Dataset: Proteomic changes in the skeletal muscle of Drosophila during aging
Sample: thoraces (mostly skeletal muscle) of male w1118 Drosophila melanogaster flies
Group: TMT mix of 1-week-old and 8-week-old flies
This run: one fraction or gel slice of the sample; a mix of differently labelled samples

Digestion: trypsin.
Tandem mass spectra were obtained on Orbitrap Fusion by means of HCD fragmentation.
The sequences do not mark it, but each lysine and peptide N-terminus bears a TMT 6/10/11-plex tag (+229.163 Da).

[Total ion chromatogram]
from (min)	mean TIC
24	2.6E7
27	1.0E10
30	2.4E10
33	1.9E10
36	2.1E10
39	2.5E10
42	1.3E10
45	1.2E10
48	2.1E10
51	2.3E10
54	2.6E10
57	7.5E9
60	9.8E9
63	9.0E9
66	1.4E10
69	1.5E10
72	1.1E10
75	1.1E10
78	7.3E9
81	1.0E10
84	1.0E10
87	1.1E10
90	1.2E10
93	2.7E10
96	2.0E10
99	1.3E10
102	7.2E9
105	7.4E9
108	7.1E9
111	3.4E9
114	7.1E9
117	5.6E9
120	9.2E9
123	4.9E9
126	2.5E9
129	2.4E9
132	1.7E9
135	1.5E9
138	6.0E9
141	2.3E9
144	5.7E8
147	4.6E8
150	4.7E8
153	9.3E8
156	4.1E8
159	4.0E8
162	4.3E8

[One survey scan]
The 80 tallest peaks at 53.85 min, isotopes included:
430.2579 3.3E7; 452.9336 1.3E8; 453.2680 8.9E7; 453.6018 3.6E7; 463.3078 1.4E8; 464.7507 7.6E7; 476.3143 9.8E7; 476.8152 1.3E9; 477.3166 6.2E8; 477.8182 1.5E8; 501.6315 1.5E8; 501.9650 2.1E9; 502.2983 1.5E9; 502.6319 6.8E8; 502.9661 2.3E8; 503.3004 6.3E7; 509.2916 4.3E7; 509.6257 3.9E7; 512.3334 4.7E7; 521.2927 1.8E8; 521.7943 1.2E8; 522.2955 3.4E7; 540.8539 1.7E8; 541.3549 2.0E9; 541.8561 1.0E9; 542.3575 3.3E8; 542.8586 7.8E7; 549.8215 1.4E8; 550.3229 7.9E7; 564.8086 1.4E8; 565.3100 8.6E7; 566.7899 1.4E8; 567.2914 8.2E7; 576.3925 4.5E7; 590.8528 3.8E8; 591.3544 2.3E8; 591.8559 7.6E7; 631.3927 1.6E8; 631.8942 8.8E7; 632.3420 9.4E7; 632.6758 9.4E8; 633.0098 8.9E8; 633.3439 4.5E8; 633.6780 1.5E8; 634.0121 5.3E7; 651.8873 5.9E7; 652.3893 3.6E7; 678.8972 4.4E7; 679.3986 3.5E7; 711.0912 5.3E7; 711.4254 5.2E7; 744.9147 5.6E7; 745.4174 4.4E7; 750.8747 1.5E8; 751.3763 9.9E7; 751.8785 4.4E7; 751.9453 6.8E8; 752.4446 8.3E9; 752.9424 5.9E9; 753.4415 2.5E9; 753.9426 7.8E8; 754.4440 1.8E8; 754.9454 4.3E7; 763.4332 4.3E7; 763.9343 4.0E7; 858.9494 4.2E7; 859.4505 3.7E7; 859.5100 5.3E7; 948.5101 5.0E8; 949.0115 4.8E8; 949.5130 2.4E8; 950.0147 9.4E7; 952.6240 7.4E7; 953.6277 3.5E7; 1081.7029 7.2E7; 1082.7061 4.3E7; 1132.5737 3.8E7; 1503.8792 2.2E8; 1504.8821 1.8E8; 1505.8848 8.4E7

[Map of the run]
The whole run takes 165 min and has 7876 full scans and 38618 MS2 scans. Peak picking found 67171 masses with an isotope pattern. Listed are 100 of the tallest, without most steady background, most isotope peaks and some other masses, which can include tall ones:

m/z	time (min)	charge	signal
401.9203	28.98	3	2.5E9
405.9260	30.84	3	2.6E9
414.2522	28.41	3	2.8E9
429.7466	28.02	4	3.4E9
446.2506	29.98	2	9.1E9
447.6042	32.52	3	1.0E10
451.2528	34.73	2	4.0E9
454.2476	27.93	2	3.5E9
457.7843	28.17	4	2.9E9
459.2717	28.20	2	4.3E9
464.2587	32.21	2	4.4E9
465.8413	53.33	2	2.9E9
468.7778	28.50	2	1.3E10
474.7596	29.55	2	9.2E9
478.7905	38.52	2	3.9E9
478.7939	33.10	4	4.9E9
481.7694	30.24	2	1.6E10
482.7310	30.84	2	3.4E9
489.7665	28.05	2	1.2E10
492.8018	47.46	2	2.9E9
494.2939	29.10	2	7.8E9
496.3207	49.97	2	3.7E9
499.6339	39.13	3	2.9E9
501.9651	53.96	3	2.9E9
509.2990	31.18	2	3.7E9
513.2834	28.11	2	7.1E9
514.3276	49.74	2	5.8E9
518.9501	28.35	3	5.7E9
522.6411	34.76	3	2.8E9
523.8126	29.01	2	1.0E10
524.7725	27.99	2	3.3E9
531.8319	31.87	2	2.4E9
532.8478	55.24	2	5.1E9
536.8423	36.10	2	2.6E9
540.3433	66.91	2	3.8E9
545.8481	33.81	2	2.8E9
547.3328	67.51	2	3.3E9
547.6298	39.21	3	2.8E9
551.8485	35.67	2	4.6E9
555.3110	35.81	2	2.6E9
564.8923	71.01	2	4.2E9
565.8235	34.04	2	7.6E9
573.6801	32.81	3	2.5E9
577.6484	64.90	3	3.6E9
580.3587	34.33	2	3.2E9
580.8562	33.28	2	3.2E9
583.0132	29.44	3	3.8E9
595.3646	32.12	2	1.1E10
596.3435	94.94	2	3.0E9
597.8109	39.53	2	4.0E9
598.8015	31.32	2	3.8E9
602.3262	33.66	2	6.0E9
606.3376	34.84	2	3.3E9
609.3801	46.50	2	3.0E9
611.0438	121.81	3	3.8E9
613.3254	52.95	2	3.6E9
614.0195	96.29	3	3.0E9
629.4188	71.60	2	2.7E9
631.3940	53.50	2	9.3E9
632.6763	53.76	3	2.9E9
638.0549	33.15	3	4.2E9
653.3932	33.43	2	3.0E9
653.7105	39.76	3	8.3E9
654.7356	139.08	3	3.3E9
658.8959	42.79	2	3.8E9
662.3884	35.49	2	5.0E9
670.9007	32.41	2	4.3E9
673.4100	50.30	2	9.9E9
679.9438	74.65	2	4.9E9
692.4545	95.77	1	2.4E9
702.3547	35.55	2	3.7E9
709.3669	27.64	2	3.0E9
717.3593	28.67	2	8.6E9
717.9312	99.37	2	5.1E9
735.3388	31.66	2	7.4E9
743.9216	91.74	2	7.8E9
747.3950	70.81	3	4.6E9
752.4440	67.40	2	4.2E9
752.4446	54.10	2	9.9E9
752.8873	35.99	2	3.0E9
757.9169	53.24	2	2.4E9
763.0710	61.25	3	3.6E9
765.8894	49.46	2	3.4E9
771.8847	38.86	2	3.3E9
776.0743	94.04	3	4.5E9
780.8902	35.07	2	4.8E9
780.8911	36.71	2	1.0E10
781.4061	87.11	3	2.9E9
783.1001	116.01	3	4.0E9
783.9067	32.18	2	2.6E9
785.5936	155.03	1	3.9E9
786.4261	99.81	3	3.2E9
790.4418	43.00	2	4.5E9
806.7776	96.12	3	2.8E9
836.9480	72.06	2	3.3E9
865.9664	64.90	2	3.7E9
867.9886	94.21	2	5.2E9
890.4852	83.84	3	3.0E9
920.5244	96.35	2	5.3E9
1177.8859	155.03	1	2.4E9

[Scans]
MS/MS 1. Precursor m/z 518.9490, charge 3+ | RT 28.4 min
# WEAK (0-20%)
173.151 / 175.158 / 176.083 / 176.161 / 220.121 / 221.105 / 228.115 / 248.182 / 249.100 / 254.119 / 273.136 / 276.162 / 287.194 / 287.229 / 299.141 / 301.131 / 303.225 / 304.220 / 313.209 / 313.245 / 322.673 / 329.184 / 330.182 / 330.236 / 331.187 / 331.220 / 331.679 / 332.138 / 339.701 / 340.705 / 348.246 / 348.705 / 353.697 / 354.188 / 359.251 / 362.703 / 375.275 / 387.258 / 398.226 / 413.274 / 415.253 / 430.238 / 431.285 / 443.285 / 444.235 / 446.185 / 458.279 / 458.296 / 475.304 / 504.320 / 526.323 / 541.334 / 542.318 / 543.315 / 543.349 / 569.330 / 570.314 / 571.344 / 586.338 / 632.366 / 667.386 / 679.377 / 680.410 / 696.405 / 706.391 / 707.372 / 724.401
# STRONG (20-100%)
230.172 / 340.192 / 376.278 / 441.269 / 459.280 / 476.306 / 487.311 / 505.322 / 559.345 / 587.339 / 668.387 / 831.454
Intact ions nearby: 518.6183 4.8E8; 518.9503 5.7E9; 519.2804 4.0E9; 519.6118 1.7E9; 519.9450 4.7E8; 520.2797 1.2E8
Peaks accounted for: b3 587.339, y1 376.278, y3 668.387, b2 459.280, y2 505.322, y2-18 487.311, y4 831.454, a3 559.345, cleaved tag 230.172, b2-18 441.269, a4 696.405, b1 331.220, a2 431.285, b4-18^2+ 353.697, b4 724.401, b3-18 569.330, a1 303.225, y1-17 359.251, int HY 301.131, b4^2+ 362.703, b4-17^2+ 354.188, b3-17 570.314, b4-17 707.372, b5^2+ 444.235, b4-18 706.391, int HY-28 273.136
Putative peptide: TQQHYYEK, 0.99

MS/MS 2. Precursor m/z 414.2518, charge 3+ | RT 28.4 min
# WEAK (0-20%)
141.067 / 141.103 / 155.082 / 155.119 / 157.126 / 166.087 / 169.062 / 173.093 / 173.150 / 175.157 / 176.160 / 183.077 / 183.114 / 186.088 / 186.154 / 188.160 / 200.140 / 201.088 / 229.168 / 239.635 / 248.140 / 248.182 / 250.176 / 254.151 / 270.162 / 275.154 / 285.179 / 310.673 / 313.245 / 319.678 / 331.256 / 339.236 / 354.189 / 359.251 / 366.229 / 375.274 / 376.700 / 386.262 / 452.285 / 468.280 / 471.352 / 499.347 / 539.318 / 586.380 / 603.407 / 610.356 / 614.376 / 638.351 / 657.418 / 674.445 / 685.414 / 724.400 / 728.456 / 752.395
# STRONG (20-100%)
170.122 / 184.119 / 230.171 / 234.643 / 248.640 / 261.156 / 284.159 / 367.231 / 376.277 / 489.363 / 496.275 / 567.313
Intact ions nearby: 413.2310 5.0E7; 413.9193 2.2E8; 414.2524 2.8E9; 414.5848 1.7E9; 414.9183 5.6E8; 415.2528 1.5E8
Peaks accounted for: b1 367.231, y1 376.277, cleaved tag 230.171, b2^2+ 248.640, b3^2+ 284.159, b2 496.275, b1^2+ 184.119, y2 489.363, b3 567.313, a1 339.236, y3 603.407, y3-17 586.380, b4 638.351, a2 468.280, y4-17 657.418, b5 752.395, b4^2+ 319.678, b3-18^2+ 275.154, int AN 186.088, y4 674.445, a3 539.318, a4 610.356, int EA 201.088, y2-18 471.352, y1-17 359.251, int EA-28 173.093, b2-18^2+ 239.635, b5^2+ 376.700, y5-17 728.456, b4-18^2+ 310.673, int EA-18 183.077, a5 724.400
Putative peptide: HEAANLK, 0.99

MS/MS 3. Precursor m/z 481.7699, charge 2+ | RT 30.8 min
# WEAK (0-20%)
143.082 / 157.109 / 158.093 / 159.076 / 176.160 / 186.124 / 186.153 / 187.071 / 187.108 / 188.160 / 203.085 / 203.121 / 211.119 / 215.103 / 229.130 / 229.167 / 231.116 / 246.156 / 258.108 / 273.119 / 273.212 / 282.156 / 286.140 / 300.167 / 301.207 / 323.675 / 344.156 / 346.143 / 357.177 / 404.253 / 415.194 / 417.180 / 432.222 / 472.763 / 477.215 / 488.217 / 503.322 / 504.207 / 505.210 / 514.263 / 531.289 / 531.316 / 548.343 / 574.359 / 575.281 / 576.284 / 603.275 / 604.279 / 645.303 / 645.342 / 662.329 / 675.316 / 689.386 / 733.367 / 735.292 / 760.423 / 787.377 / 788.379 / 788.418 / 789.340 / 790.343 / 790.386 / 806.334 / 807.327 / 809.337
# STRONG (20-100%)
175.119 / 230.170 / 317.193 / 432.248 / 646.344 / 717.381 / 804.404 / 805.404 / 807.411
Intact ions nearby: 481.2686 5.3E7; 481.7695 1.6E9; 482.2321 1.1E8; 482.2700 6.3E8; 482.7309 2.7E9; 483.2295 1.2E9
Peaks accounted for: b4 646.344, y3 317.193, y1 175.119, b5 717.381, b2 432.248, cleaved tag 230.170, y1-17 158.093, b1 301.207, b3 531.316, y2-17 229.130, y6 662.329, a1 273.212, b6 788.418, y3-17 300.167, a2 404.253, y5 531.289, y4-17 415.194, y4 432.222, a3 503.322, int MVD 346.143, a5 689.386, y2 246.156, a6 760.423, int AA 143.082, int MV-28 203.121, int DA 187.071, int MVDA 417.180, int VD 215.103, int VDA 286.140, int DAA 258.108, y1-18 157.109, parent-18^2+ 472.763, y5-17 514.263, int MV 231.116, int VD-28 187.108, int VDAA 357.177, int DA-28 159.076, y6-17 645.303
Putative peptide: AMVDAAR, 0.99

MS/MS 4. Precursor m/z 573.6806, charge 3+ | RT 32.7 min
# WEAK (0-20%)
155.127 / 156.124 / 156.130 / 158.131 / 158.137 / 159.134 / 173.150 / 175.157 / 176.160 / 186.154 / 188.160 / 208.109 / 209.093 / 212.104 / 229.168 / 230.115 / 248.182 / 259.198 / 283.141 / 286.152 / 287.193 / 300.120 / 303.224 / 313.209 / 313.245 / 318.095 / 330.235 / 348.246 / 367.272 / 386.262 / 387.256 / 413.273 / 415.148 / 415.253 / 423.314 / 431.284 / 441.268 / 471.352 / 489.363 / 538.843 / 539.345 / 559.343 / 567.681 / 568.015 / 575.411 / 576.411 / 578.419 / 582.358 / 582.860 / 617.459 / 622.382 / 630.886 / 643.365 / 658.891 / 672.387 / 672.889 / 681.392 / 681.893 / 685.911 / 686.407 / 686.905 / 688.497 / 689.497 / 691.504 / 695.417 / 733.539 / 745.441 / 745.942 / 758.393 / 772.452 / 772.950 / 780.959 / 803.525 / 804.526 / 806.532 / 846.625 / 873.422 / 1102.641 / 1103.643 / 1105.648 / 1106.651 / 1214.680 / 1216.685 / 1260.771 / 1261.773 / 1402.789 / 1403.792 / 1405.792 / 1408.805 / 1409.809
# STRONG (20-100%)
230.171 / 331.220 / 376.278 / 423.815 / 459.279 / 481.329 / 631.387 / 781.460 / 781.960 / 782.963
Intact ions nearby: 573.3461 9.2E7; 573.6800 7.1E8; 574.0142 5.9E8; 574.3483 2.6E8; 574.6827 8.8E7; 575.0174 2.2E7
Peaks accounted for: cleaved tag 230.171, y3^2+ 423.815, b2 459.279, b1 331.220, y7^2+ M+1 631.387, y1 376.278, y4^2+ 481.329, y7^2+ 630.886, a1 303.224, a2 431.284, b5 758.393, b6 873.422, b2-18 441.268, y8-17^2+ M+1 686.905, y8-17^2+ 686.407, int PSDD 415.148, y2^2+ 367.272, y7 1260.771, y6^2+ M+1 582.860, y2 733.539, y5^2+ M+1 539.345, y8-18^2+ 685.911, y6^2+ 582.358, y5^2+ 538.843, b8^2+ 672.387, y3 846.625, int PSD 300.120, parent-18^3+ 567.681, b4 643.365, int SDD 318.095
Putative peptide: TQPSDDLKK, 0.99

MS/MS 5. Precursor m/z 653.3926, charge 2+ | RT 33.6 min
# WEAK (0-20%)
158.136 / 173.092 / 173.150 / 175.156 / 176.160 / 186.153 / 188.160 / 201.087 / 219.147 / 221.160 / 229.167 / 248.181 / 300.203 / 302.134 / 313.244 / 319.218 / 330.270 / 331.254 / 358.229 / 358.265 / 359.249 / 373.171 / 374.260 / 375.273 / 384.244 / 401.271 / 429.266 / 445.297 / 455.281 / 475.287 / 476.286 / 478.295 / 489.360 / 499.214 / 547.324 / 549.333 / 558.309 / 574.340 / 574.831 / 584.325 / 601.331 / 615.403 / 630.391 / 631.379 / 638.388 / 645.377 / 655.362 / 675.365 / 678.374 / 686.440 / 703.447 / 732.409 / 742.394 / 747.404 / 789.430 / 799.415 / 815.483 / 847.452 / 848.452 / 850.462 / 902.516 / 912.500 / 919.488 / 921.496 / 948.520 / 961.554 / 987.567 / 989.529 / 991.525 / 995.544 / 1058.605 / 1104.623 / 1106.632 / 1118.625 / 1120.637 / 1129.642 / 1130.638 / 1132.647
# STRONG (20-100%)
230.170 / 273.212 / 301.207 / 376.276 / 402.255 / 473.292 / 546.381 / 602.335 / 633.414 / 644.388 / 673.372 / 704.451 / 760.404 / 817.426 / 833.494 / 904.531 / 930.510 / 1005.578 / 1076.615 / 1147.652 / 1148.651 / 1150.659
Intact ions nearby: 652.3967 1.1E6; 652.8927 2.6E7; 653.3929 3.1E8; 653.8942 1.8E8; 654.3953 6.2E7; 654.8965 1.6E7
Peaks accounted for: cleaved tag 230.170, y1 376.276, b4 602.335, b1 301.207, y5 704.451, b7 817.426, y4 633.414, y8 1005.578, b5 673.372, b2 402.255, y3 546.381, b8 930.510, a1 273.212, b6 760.404, y7 904.531, b3 473.292, y6 833.494, parent-18^2+ 644.388, a4 574.340, y2 489.360, a8 902.516, a3 445.297, a2 374.260, b7-18 799.415, a5 645.377, a6 732.409, y6-18 815.483, b6-18 742.394, b3-18 455.281, y8-18 987.567, b2-18 384.244, y4-18 615.403, int TA 173.092, int TAE 302.134, y5-18 686.440, y1-18 358.265, a7 789.430, int TAEA 373.171, y1-17 359.249, b8-18 912.500, int AE 201.087, b5-18 655.362, b4-18 584.325
Putative peptide: ATAEASGIK, 0.99

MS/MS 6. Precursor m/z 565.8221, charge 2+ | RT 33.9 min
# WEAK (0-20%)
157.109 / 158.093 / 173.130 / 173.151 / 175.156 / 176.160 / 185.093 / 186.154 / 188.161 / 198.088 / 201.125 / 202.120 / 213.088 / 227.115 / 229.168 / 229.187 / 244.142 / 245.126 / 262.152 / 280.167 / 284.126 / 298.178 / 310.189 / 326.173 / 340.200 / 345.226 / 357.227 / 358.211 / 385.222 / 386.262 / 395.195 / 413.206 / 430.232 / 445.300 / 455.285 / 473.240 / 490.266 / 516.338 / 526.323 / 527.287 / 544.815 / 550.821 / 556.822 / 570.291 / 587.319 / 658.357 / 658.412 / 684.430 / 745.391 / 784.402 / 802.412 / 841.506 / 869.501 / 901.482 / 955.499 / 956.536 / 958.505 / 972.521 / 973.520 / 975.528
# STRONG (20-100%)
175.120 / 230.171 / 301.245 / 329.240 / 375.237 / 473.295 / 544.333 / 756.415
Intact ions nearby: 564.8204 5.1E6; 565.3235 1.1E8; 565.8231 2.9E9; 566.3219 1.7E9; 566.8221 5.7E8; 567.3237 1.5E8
Peaks accounted for: y3 375.237, cleaved tag 230.171, b6 756.415, y1 175.120, b4 544.333, a1 301.245, b1 329.240, b3 473.295, int PD 213.088, y8 802.412, y2-17 245.126, y1-17 158.093, a4 516.338, parent-18^2+ 556.822, b2 386.262, y3-18 357.227, y2 262.152, y5 587.319, y3-17 358.211, y5-17 570.291, int PDL 326.173, b7 869.501, a3 445.300, int LS 201.125, y4-17 473.240, y6 658.357, b4-18 526.323, y7 745.391, int PDLS 413.206, b3-18 455.285, int PD-28 185.093, int APD 284.126, y2-18 244.142, b8 956.536, y4 490.266, y1-18 157.109, y8-18 784.402, int LS-28 173.130, a7 841.506
Putative peptide: VGSAPDLSR, 0.99

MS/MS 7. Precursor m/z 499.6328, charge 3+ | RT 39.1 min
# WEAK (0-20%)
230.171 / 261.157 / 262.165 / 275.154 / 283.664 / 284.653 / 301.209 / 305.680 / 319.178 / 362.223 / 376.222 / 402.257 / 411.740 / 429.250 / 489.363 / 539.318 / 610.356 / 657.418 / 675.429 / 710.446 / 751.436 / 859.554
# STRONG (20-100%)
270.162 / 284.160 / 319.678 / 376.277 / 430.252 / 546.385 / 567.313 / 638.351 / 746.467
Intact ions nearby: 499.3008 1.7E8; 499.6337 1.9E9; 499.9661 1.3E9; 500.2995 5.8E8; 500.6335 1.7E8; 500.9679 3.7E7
Peaks accounted for: b3^2+ 284.160, b4^2+ 319.678, b2 430.252, y3 546.385, b3 567.313, y1 376.277, y5 746.467, b4 638.351, y4 675.429, b5^2+ 376.222, y2 489.363, y4-18 657.418, a3 539.318, b6^2+ 411.740, y6 859.554, a2 402.257, a4 610.356, b5 751.436, b1 301.209, b3-18^2+ 275.154, cleaved tag 230.171
Putative peptide: AEHALAEGLK, 0.99

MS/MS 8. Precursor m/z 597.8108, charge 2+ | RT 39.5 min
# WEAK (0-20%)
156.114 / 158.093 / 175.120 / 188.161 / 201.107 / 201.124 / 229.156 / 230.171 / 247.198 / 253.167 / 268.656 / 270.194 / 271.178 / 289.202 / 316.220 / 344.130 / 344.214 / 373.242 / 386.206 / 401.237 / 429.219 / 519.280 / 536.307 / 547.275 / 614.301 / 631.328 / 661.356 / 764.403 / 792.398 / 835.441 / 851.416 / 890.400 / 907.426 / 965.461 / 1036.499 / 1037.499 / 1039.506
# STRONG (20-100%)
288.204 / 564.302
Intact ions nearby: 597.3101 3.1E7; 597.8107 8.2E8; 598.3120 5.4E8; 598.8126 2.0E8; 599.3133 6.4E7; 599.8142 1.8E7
Peaks accounted for: y2 288.204, b3 564.302, y1 175.120, b6 907.426, a3 536.307, b2 401.237, cleaved tag 230.171, int PMD 344.130, y2-17 271.178, b1 344.214, a1 316.220, y1-17 158.093, y5 631.328, b5 792.398, y5-17 614.301, a2 373.242, b6-17 890.400, y7 851.416, y2-18 270.194, a5 764.403, b3-17 547.275, y3-17 386.206, b4 661.356
Putative peptide: NGYPMDIR, 0.99

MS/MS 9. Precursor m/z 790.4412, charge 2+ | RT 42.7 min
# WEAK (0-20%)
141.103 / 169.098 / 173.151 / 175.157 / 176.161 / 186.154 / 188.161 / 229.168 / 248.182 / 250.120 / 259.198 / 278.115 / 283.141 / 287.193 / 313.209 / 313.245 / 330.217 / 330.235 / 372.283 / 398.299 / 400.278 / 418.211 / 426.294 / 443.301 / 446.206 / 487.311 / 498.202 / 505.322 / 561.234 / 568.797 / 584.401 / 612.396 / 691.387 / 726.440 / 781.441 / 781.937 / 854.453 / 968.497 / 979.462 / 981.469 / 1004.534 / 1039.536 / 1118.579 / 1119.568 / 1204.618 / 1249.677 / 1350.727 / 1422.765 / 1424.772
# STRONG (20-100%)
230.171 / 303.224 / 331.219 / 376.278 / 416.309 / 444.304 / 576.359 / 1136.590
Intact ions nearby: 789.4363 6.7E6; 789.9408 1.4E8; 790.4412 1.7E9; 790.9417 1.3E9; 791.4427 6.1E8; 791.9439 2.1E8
Peaks accounted for: b1 331.219, cleaved tag 230.171, b2 444.304, y3 576.359, y1 376.278, a2 416.309, a1 303.224, y8 1136.590, b2-18 426.294, y2 505.322, int PAN 283.141, y4 691.387, b7 1004.534, int PANYD 561.234, y6 968.497, b5 726.440, y5 854.453, b4 612.396, int PA 169.098, y7 1039.536, int PA-28 141.103, y9 1249.677, int PANY 446.206, int NY-28 250.120, a4 584.401, parent-17^2+ 781.937, int NY 278.115, y8^2+ 568.797, b9 1204.618, y2-18 487.311, y8-17 1119.568, y8-18 1118.579, parent-18^2+ 781.441
Putative peptide: TIPANYDAEK, 0.99

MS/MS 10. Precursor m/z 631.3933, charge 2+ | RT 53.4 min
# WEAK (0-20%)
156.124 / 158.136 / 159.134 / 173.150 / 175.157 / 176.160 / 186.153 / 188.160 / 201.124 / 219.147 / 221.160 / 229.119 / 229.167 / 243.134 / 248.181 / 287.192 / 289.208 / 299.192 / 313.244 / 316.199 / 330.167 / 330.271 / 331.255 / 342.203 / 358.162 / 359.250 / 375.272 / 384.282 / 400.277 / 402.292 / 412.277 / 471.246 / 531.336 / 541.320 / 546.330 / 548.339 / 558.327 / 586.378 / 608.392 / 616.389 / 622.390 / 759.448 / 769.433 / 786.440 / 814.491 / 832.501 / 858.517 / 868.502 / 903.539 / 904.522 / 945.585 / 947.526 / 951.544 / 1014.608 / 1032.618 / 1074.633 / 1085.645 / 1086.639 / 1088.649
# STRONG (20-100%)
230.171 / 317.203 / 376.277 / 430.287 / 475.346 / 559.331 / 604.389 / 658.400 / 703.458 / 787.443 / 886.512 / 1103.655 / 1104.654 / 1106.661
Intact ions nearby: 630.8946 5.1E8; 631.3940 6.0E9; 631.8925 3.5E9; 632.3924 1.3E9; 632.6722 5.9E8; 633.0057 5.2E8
Peaks accounted for: cleaved tag 230.171, b3 559.331, b5 787.443, y1 376.277, b1 317.203, y2 475.346, y3 604.389, b4 658.400, y4 703.458, b2 430.287, b6 886.512, y5 832.501, a1 289.208, a3 531.336, a2 402.292, y6 945.585, parent-18^2+ 622.390, a5 759.448, y3-18 586.378, a6 858.517, y5-18 814.491, int LE 243.134, b2-18 412.277, int EV-28 201.124, int EV 229.119, b5-18 769.433, int LEV 342.203, int EVE 358.162, int LEVE 471.246, b3-18 541.320, y1-17 359.250, b6-18 868.502
Putative peptide: SLEVEVK, 0.99

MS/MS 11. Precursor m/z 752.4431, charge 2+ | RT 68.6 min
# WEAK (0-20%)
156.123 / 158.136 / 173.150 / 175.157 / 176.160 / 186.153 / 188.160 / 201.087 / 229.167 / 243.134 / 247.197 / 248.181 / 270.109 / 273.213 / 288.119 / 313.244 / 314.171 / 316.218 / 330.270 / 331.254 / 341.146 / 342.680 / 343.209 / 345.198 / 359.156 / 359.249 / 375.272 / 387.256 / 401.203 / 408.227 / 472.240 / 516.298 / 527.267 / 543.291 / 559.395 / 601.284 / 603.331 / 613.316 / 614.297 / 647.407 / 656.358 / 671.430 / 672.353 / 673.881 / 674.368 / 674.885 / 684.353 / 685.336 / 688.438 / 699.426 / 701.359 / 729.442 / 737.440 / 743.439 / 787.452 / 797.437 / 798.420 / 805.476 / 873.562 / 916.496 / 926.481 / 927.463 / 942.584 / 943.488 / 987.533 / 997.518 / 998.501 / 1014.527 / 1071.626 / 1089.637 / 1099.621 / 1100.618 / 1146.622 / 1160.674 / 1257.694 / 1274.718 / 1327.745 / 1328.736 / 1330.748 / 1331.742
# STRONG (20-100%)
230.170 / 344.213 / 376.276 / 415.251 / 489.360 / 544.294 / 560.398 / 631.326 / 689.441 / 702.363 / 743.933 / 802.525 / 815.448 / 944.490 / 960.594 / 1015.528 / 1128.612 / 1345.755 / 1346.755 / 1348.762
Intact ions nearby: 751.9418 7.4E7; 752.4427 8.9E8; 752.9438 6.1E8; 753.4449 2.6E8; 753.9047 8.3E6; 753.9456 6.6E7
Peaks accounted for: cleaved tag 230.170, y1 376.276, b5 702.363, b7 944.490, b3 544.294, y3 560.398, b1 344.213, b6 815.448, y4 689.441, b8 1015.528, b4 631.326, y2 489.360, b2 415.251, y7 960.594, parent-17^2+ 743.933, y5 802.525, b9 1128.612, a2 387.256, y6 873.562, parent-18^2+ 743.439, a5 674.368, a3 516.298, y9 1160.674, y8 1089.637, a1 316.218, b5-18 684.353, a6 787.452, a4 603.331, a7 916.496, y4-18 671.430, b4-18 613.316, b7-17 927.463, int AIE 314.171, y8-18 1071.626, a9 1100.618, a8 987.533, int AESA 359.156, b8-17 998.501, b5-17 685.336, b6-17 798.420, y7-18 942.584, b3-17 527.267, int ESAI 401.203, b7-18 926.481, y1-17 359.249, int AES 288.119, b6-18 797.437, b4-17 614.297, int AE 201.087, int IE 243.134, b8-18 997.518, int AES-18 270.109
Putative peptide: NAESAIEALK, 0.99

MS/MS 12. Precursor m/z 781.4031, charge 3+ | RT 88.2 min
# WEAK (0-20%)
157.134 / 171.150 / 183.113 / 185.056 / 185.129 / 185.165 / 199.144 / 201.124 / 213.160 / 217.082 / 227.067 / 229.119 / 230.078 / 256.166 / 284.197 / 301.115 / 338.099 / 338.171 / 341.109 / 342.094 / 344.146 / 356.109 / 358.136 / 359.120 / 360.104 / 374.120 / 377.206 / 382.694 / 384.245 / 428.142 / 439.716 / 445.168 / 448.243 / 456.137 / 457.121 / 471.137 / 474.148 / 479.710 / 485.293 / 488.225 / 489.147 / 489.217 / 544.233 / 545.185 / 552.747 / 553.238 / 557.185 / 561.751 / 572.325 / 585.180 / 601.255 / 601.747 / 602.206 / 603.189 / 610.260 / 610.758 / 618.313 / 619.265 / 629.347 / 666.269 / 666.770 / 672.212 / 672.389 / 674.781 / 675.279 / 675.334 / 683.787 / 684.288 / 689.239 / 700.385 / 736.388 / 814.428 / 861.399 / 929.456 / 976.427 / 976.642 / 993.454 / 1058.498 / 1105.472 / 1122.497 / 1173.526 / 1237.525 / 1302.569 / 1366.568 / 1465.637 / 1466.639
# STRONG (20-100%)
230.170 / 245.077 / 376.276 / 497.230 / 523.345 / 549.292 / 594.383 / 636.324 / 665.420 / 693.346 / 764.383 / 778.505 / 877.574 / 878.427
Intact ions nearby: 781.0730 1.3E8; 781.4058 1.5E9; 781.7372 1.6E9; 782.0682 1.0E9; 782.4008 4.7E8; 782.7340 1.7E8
Peaks accounted for: y2 523.345, y3 594.383, y4 665.420, y1 376.276, b6 764.383, y5 778.505, int DE 245.077, b3 549.292, cleaved tag 230.170, b7 878.427, b4 636.324, b5 693.346, y6 877.574, b8 993.454, int DED 360.104, b9 1122.497, int NDED 474.148, b2 448.243, b11 1366.568, int ND 230.078, b6-64 700.385, b8-64 929.456, b1 377.206, int DED-18 342.094, b7-64 814.428, b10 1237.525, int VI-28 185.165, b11-64 1302.569, b10-64 1173.526, b3-64 485.293, int DE-28 217.082, int VI 213.160, int DE-18 227.067, b5-64 629.347, int NDE 359.120, b4-64 572.325, b9-64 1058.498, int EDE 374.120, int IA 185.129, int DEDE 489.147, int EDE-18 356.109, b4-18 618.313, int DEV 344.146, a6 736.388, b5-18 675.334, int GAND 358.136, b7-17 861.399, int VIA 284.197, int NDE-18 341.109, b12 M+1 1466.639, int VV 199.144, int EV 229.119, b2-64 384.245, y7 976.642, int IA-28 157.134, b12 1465.637, int VV-28 171.150, int IAA 256.166, int EV-28 201.124, int AND 301.115, b8-17 976.427, b9-17 1105.472
Putative peptide: M(ox)ATSGANDEDEVVIAAFK, 0.99

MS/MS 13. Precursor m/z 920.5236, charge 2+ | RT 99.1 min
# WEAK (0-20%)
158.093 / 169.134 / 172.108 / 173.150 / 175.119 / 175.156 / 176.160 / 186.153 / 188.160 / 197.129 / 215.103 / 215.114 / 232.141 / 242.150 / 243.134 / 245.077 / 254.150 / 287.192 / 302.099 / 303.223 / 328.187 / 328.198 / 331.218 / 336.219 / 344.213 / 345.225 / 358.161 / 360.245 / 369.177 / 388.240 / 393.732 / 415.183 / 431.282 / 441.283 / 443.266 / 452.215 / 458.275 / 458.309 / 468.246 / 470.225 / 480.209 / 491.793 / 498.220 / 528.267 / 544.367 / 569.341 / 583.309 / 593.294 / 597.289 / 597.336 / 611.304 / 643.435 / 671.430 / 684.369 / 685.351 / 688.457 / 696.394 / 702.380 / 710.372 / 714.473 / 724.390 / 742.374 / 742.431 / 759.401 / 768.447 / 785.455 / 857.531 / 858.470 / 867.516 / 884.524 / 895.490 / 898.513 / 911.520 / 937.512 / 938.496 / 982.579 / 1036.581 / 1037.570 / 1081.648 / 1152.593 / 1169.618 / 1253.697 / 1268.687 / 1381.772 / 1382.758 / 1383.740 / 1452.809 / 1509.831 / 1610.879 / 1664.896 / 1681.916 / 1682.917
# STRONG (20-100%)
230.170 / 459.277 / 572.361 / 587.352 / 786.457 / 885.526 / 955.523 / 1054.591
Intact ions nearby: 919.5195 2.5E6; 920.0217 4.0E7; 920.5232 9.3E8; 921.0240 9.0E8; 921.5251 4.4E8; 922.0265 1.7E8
Peaks accounted for: b6 786.457, y10 1054.591, y5 587.352, b3 459.277, b7 885.526, b4 572.361, y9 955.523, cleaved tag 230.170, a3 431.282, y4 458.309, b1 331.218, b5 671.430, b2 388.240, int PVGD 369.177, a4 544.367, y11 1169.618, y1 175.119, y12 1268.687, int PVGDE 498.220, a1 303.223, int PVGDEL 611.304, y15 1509.831, y7 759.401, y13 1381.772, y2 232.141, parent-18^2+ 911.520, y9-17 938.496, y3-17 328.198, y3 345.225, a7 857.531, y2-17 215.114, y5-18 569.341, y1-17 158.093, b11 1253.697, int VP-28 169.134, y10-18 1036.581, int VP 197.129, int GDEL 415.183, int GDE 302.099, a5 643.435, y6 702.380, b9 1081.648, y8 858.470, y14 1452.809, int EL 243.134, b6-18 768.447, y10-17 1037.570, int PVG 254.150, y6-17 685.351, y11-17 1152.593, a2 360.245, b8 982.579, y9-18 937.512, y6-18 684.369, y4-17 441.283, int VD 215.103, int IVD 328.187, int DEL 358.161, b7-18 867.516, y7-17 742.374, int GAI 242.150, int DE 245.077
Putative peptide: TGAIVDVPVGDELLGR, 0.99

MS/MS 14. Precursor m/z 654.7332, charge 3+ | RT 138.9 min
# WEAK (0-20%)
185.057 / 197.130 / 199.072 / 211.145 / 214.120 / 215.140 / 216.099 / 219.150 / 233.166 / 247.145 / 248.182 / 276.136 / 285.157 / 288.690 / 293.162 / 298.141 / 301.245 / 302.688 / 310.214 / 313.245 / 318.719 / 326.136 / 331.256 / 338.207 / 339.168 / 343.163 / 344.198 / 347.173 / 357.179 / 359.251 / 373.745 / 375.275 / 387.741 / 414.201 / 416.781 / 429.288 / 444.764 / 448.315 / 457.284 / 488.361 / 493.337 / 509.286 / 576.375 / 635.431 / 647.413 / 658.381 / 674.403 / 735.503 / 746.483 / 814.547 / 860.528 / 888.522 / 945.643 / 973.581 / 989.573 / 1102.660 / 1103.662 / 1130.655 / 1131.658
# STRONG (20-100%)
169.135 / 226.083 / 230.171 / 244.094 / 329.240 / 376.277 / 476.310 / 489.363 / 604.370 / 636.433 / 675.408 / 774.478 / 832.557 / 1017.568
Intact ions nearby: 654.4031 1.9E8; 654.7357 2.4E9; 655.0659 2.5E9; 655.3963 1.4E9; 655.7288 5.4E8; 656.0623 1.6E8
Peaks accounted for: y1 376.277, b4 675.408, y3 636.433, y2 489.363, y5 832.557, b3 604.370, b5 774.478, cleaved tag 230.171, b1 329.240, int NE 244.094, b7 1017.568, int NE-18 226.083, b2 476.310, int PV-28 169.135, int PVF 344.198, int PV 197.130, y4 735.503, b6 888.522, a1 301.245, y5^2+ 416.781, a4 647.413, int VN 214.120, int NE-28 216.099, b8 M+1 1131.658, a3 576.375, a5 746.483, int VNE 343.163, a7 989.573, b8 1130.655, int NEL 357.179, int AVN 285.157, b4-17 658.381, int LPVF 457.284, int NEL-18 339.168, int FQ 276.136, a2 448.315, y1-17 359.251, int FQA 347.173, int AVNE 414.201, int VF-28 219.150, a6 860.528, int LP 211.145, a8 M+1 1103.662, int LPV 310.214, y6 945.643, int VF 247.145, y3^2+ 318.719, a8 1102.660
Putative peptide: VFQAVNELPVFLK, 0.99

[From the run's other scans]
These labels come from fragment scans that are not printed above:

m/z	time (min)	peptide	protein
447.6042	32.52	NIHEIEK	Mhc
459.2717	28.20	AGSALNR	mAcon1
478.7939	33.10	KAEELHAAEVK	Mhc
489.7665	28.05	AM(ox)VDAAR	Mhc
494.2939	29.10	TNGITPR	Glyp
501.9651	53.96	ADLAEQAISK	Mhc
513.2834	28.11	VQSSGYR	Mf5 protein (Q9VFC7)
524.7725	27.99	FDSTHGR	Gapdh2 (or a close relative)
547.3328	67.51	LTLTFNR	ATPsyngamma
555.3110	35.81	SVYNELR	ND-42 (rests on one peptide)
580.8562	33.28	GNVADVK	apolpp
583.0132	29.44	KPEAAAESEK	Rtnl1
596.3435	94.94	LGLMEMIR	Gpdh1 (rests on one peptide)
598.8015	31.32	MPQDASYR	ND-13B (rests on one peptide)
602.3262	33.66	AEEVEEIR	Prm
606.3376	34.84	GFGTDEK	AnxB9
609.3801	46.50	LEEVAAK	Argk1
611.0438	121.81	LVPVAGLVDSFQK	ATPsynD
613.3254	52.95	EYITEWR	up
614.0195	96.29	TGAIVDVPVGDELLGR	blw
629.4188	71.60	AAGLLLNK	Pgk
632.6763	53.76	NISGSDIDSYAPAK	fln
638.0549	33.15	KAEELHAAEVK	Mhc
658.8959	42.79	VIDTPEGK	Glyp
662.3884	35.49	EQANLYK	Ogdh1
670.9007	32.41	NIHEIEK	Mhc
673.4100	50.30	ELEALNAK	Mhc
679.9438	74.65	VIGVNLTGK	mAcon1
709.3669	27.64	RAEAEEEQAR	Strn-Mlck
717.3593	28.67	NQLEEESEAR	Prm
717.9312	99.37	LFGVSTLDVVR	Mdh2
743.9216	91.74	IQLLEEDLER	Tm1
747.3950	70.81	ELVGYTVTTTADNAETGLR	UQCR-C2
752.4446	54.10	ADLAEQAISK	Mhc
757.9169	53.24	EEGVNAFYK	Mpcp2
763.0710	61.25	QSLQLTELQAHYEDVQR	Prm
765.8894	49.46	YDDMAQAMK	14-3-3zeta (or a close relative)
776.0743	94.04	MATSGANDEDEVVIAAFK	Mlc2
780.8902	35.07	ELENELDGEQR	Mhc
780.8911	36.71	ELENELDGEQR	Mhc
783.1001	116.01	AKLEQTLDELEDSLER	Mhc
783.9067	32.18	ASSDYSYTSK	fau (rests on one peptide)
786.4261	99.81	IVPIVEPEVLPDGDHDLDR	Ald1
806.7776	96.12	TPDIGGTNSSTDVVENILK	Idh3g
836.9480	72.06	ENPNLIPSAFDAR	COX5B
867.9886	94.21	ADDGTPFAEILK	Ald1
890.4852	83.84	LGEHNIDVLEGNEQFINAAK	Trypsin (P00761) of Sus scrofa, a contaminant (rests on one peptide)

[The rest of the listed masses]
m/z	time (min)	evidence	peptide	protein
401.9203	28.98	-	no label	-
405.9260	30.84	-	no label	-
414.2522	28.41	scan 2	HEAANLK	Gpo1
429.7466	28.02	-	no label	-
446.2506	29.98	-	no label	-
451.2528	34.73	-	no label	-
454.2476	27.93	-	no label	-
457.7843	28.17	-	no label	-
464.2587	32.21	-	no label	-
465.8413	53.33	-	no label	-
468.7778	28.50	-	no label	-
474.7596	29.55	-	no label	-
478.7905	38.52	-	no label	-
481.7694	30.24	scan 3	AMVDAAR	Mhc
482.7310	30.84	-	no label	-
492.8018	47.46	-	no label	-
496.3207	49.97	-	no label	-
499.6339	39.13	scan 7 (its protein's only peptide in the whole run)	AEHALAEGLK	Tpi (rests on one peptide)
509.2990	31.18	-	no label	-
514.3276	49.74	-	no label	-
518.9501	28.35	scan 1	TQQHYYEK	Glyp
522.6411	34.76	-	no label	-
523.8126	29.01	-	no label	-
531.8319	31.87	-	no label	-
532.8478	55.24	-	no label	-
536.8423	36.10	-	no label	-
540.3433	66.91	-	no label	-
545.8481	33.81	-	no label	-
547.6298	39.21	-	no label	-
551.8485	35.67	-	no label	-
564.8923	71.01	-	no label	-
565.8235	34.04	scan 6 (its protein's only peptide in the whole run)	VGSAPDLSR	CG7409 (Q9VSA9) (rests on one peptide)
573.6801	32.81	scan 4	TQPSDDLKK	Sod2
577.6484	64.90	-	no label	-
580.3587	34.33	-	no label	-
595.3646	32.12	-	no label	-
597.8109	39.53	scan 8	NGYPMDIR	mAcon1
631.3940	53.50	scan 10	SLEVEVK	Prm
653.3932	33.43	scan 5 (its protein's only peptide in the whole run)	ATAEASGIK	EbpIII (rests on one peptide)
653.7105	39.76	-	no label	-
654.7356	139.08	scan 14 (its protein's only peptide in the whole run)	VFQAVNELPVFLK	COX7AL2 (rests on one peptide)
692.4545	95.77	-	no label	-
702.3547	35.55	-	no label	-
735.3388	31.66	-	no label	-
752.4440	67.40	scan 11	NAESAIEALK	SERCA
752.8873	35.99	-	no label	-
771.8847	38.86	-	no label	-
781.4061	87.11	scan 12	M(ox)ATSGANDEDEVVIAAFK	Mlc2
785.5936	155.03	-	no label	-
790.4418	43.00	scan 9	TIPANYDAEK	Mf5 protein (Q9VFC7)
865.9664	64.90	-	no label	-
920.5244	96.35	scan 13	TGAIVDVPVGDELLGR	blw
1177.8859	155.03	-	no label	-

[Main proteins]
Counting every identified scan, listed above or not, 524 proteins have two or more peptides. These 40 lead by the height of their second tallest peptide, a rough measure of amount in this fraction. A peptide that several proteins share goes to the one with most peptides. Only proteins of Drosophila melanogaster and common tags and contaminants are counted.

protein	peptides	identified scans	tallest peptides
Myosin heavy chain, muscle (Mhc, P05661)	49	368	1.6E10 1.0E10 1.0E10
Paramyosin, long form (Prm, P35415)	15	46	9.3E9 8.6E9 6.0E9
Glycogen phosphorylase (Glyp, Q9XTL9)	11	23	7.8E9 5.7E9 3.8E9
ATP synthase subunit alpha, mitochondrial (blw, P35381)	9	55	8.7E9 5.3E9 2.3E8
Mf5 protein (Mf, Q9VFC7)	6	21	7.1E9 4.5E9 7.0E7
Aconitate hydratase, mitochondrial (mAcon1, Q9VIE8)	12	56	4.9E9 4.3E9 4.0E9
Fructose-bisphosphate aldolase (Ald1, P07764)	6	106	5.2E9 3.2E9 4.6E7
Isocitrate dehydrogenase (NAD(+)) 3 non-catalytic subunit gamma, isoform A (Idh3g, Q8MT18)	5	41	2.8E9 2.0E9 7.4E8
Alpha-actinin, sarcomeric (Actn, P18091)	11	38	2.3E9 2.0E9 1.3E9
Phosphoglycerate kinase (Pgk, Q01604)	3	11	2.7E9 1.9E9 2.1E8
Stretchin-Mlck, isoform R (Strn-Mlck, A1ZA73)	9	191	3.0E9 1.6E9 4.0E8
Titin (sls, Q9I7U4)	48	166	1.6E9 1.6E9 1.3E9
NADH-ubiquinone oxidoreductase 75 kDa subunit, mitochondrial (ND-75, Q94511)	6	25	1.7E9 1.6E9 1.9E8
Bent, isoform F (bt, D1YSG0)	41	145	1.9E9 1.5E9 1.2E9
Calcium-transporting ATPase sarcoplasmic/endoplasmic reticulum type (SERCA, P22700)	16	50	4.2E9 1.5E9 1.1E9
Malate dehydrogenase (Mdh1, Q8MQS7)	4	10	1.6E9 1.5E9 6.8E6
Apolipophorins (apolpp, Q9V496)	22	40	3.2E9 1.4E9 1.0E9
NADH dehydrogenase [ubiquinone] 1 alpha subcomplex subunit 9, mitochondrial (CG6020-RA, A0A024E3A5)	4	27	2.0E9 1.3E9 8.4E7
GH25425p (Dmel\CG6180, Q9VK60)	3	7	1.1E9 1.1E9 8.5E7
Amphiphysin (Amph, Q7KLE5)	2	5	1.5E9 1.0E9
Isoform C of 14-3-3 protein zeta (14-3-3zeta, P29310-3)	2	43	3.4E9 8.8E8
Endoplasmic reticulum transmembrane protein (Dmel\CG13887, Q9W0M4)	3	6	1.2E9 8.6E8 1.2E8
Short stop, isoform H (shot, A1Z9J3)	24	53	1.0E9 8.5E8 5.4E8
Protein Obscurin (Obsc, A8DYP0)	11	61	1.1E9 8.4E8 8.3E8
Arginine kinase 1 (Argk1, P48610)	7	15	3.0E9 8.0E8 2.2E8
alanine transaminase (Alat, Q9VYD9)	2	11	1.2E9 8.0E8
fumarate hydratase (Fum1, Q8SXM1)	4	11	1.8E9 6.4E8 3.0E8
ATP synthase subunit b, mitochondrial (ATPsynB, Q94516)	2	14	2.1E9 6.1E8
Z band alternatively spliced PDZ-motif protein 67, isoform G (Zasp67, Q9VT49)	4	7	8.2E8 6.0E8 5.6E7
Heat shock protein 83 (Hsp83, P02828)	5	13	7.1E8 5.6E8 1.4E7
Pyruvate carboxylase (Pcb, Q0E9E2)	5	68	5.7E8 5.5E8 4.8E8
Delta(3,5)-Delta(2,4)-dienoyl-CoA isomerase, mitochondrial (Dmel\CG9577, Q9W5W8)	2	5	6.0E8 5.3E8
Heat shock protein 60A (Hsp60A, O02649) (or a close relative)	3	7	1.7E9 5.0E8 6.2E6
Rhea, isoform B (rhea, Q9VSL8)	8	20	5.6E8 4.7E8 4.4E8
Lamin Dm0 (Lam, P08928)	3	5	4.7E8 4.6E8 0
Phosphate carrier protein, mitochondrial (Mpcp1, Q7JUS9)	4	16	1.3E9 4.4E8 9.6E6
Spectrin beta chain (beta-Spec, Q00963)	10	22	7.8E8 4.3E8 2.1E8
Muscle-specific protein 300 kDa (Msp300, M9MRD1)	15	33	5.8E8 4.2E8 2.6E8
Myosin regulatory light chain 2 (Mlc2, P18432)	5	144	4.5E9 4.0E8 2.1E8
Proline dehydrogenase 1, mitochondrial (slgA, Q04499)	4	10	1.8E9 3.8E8 9.0E7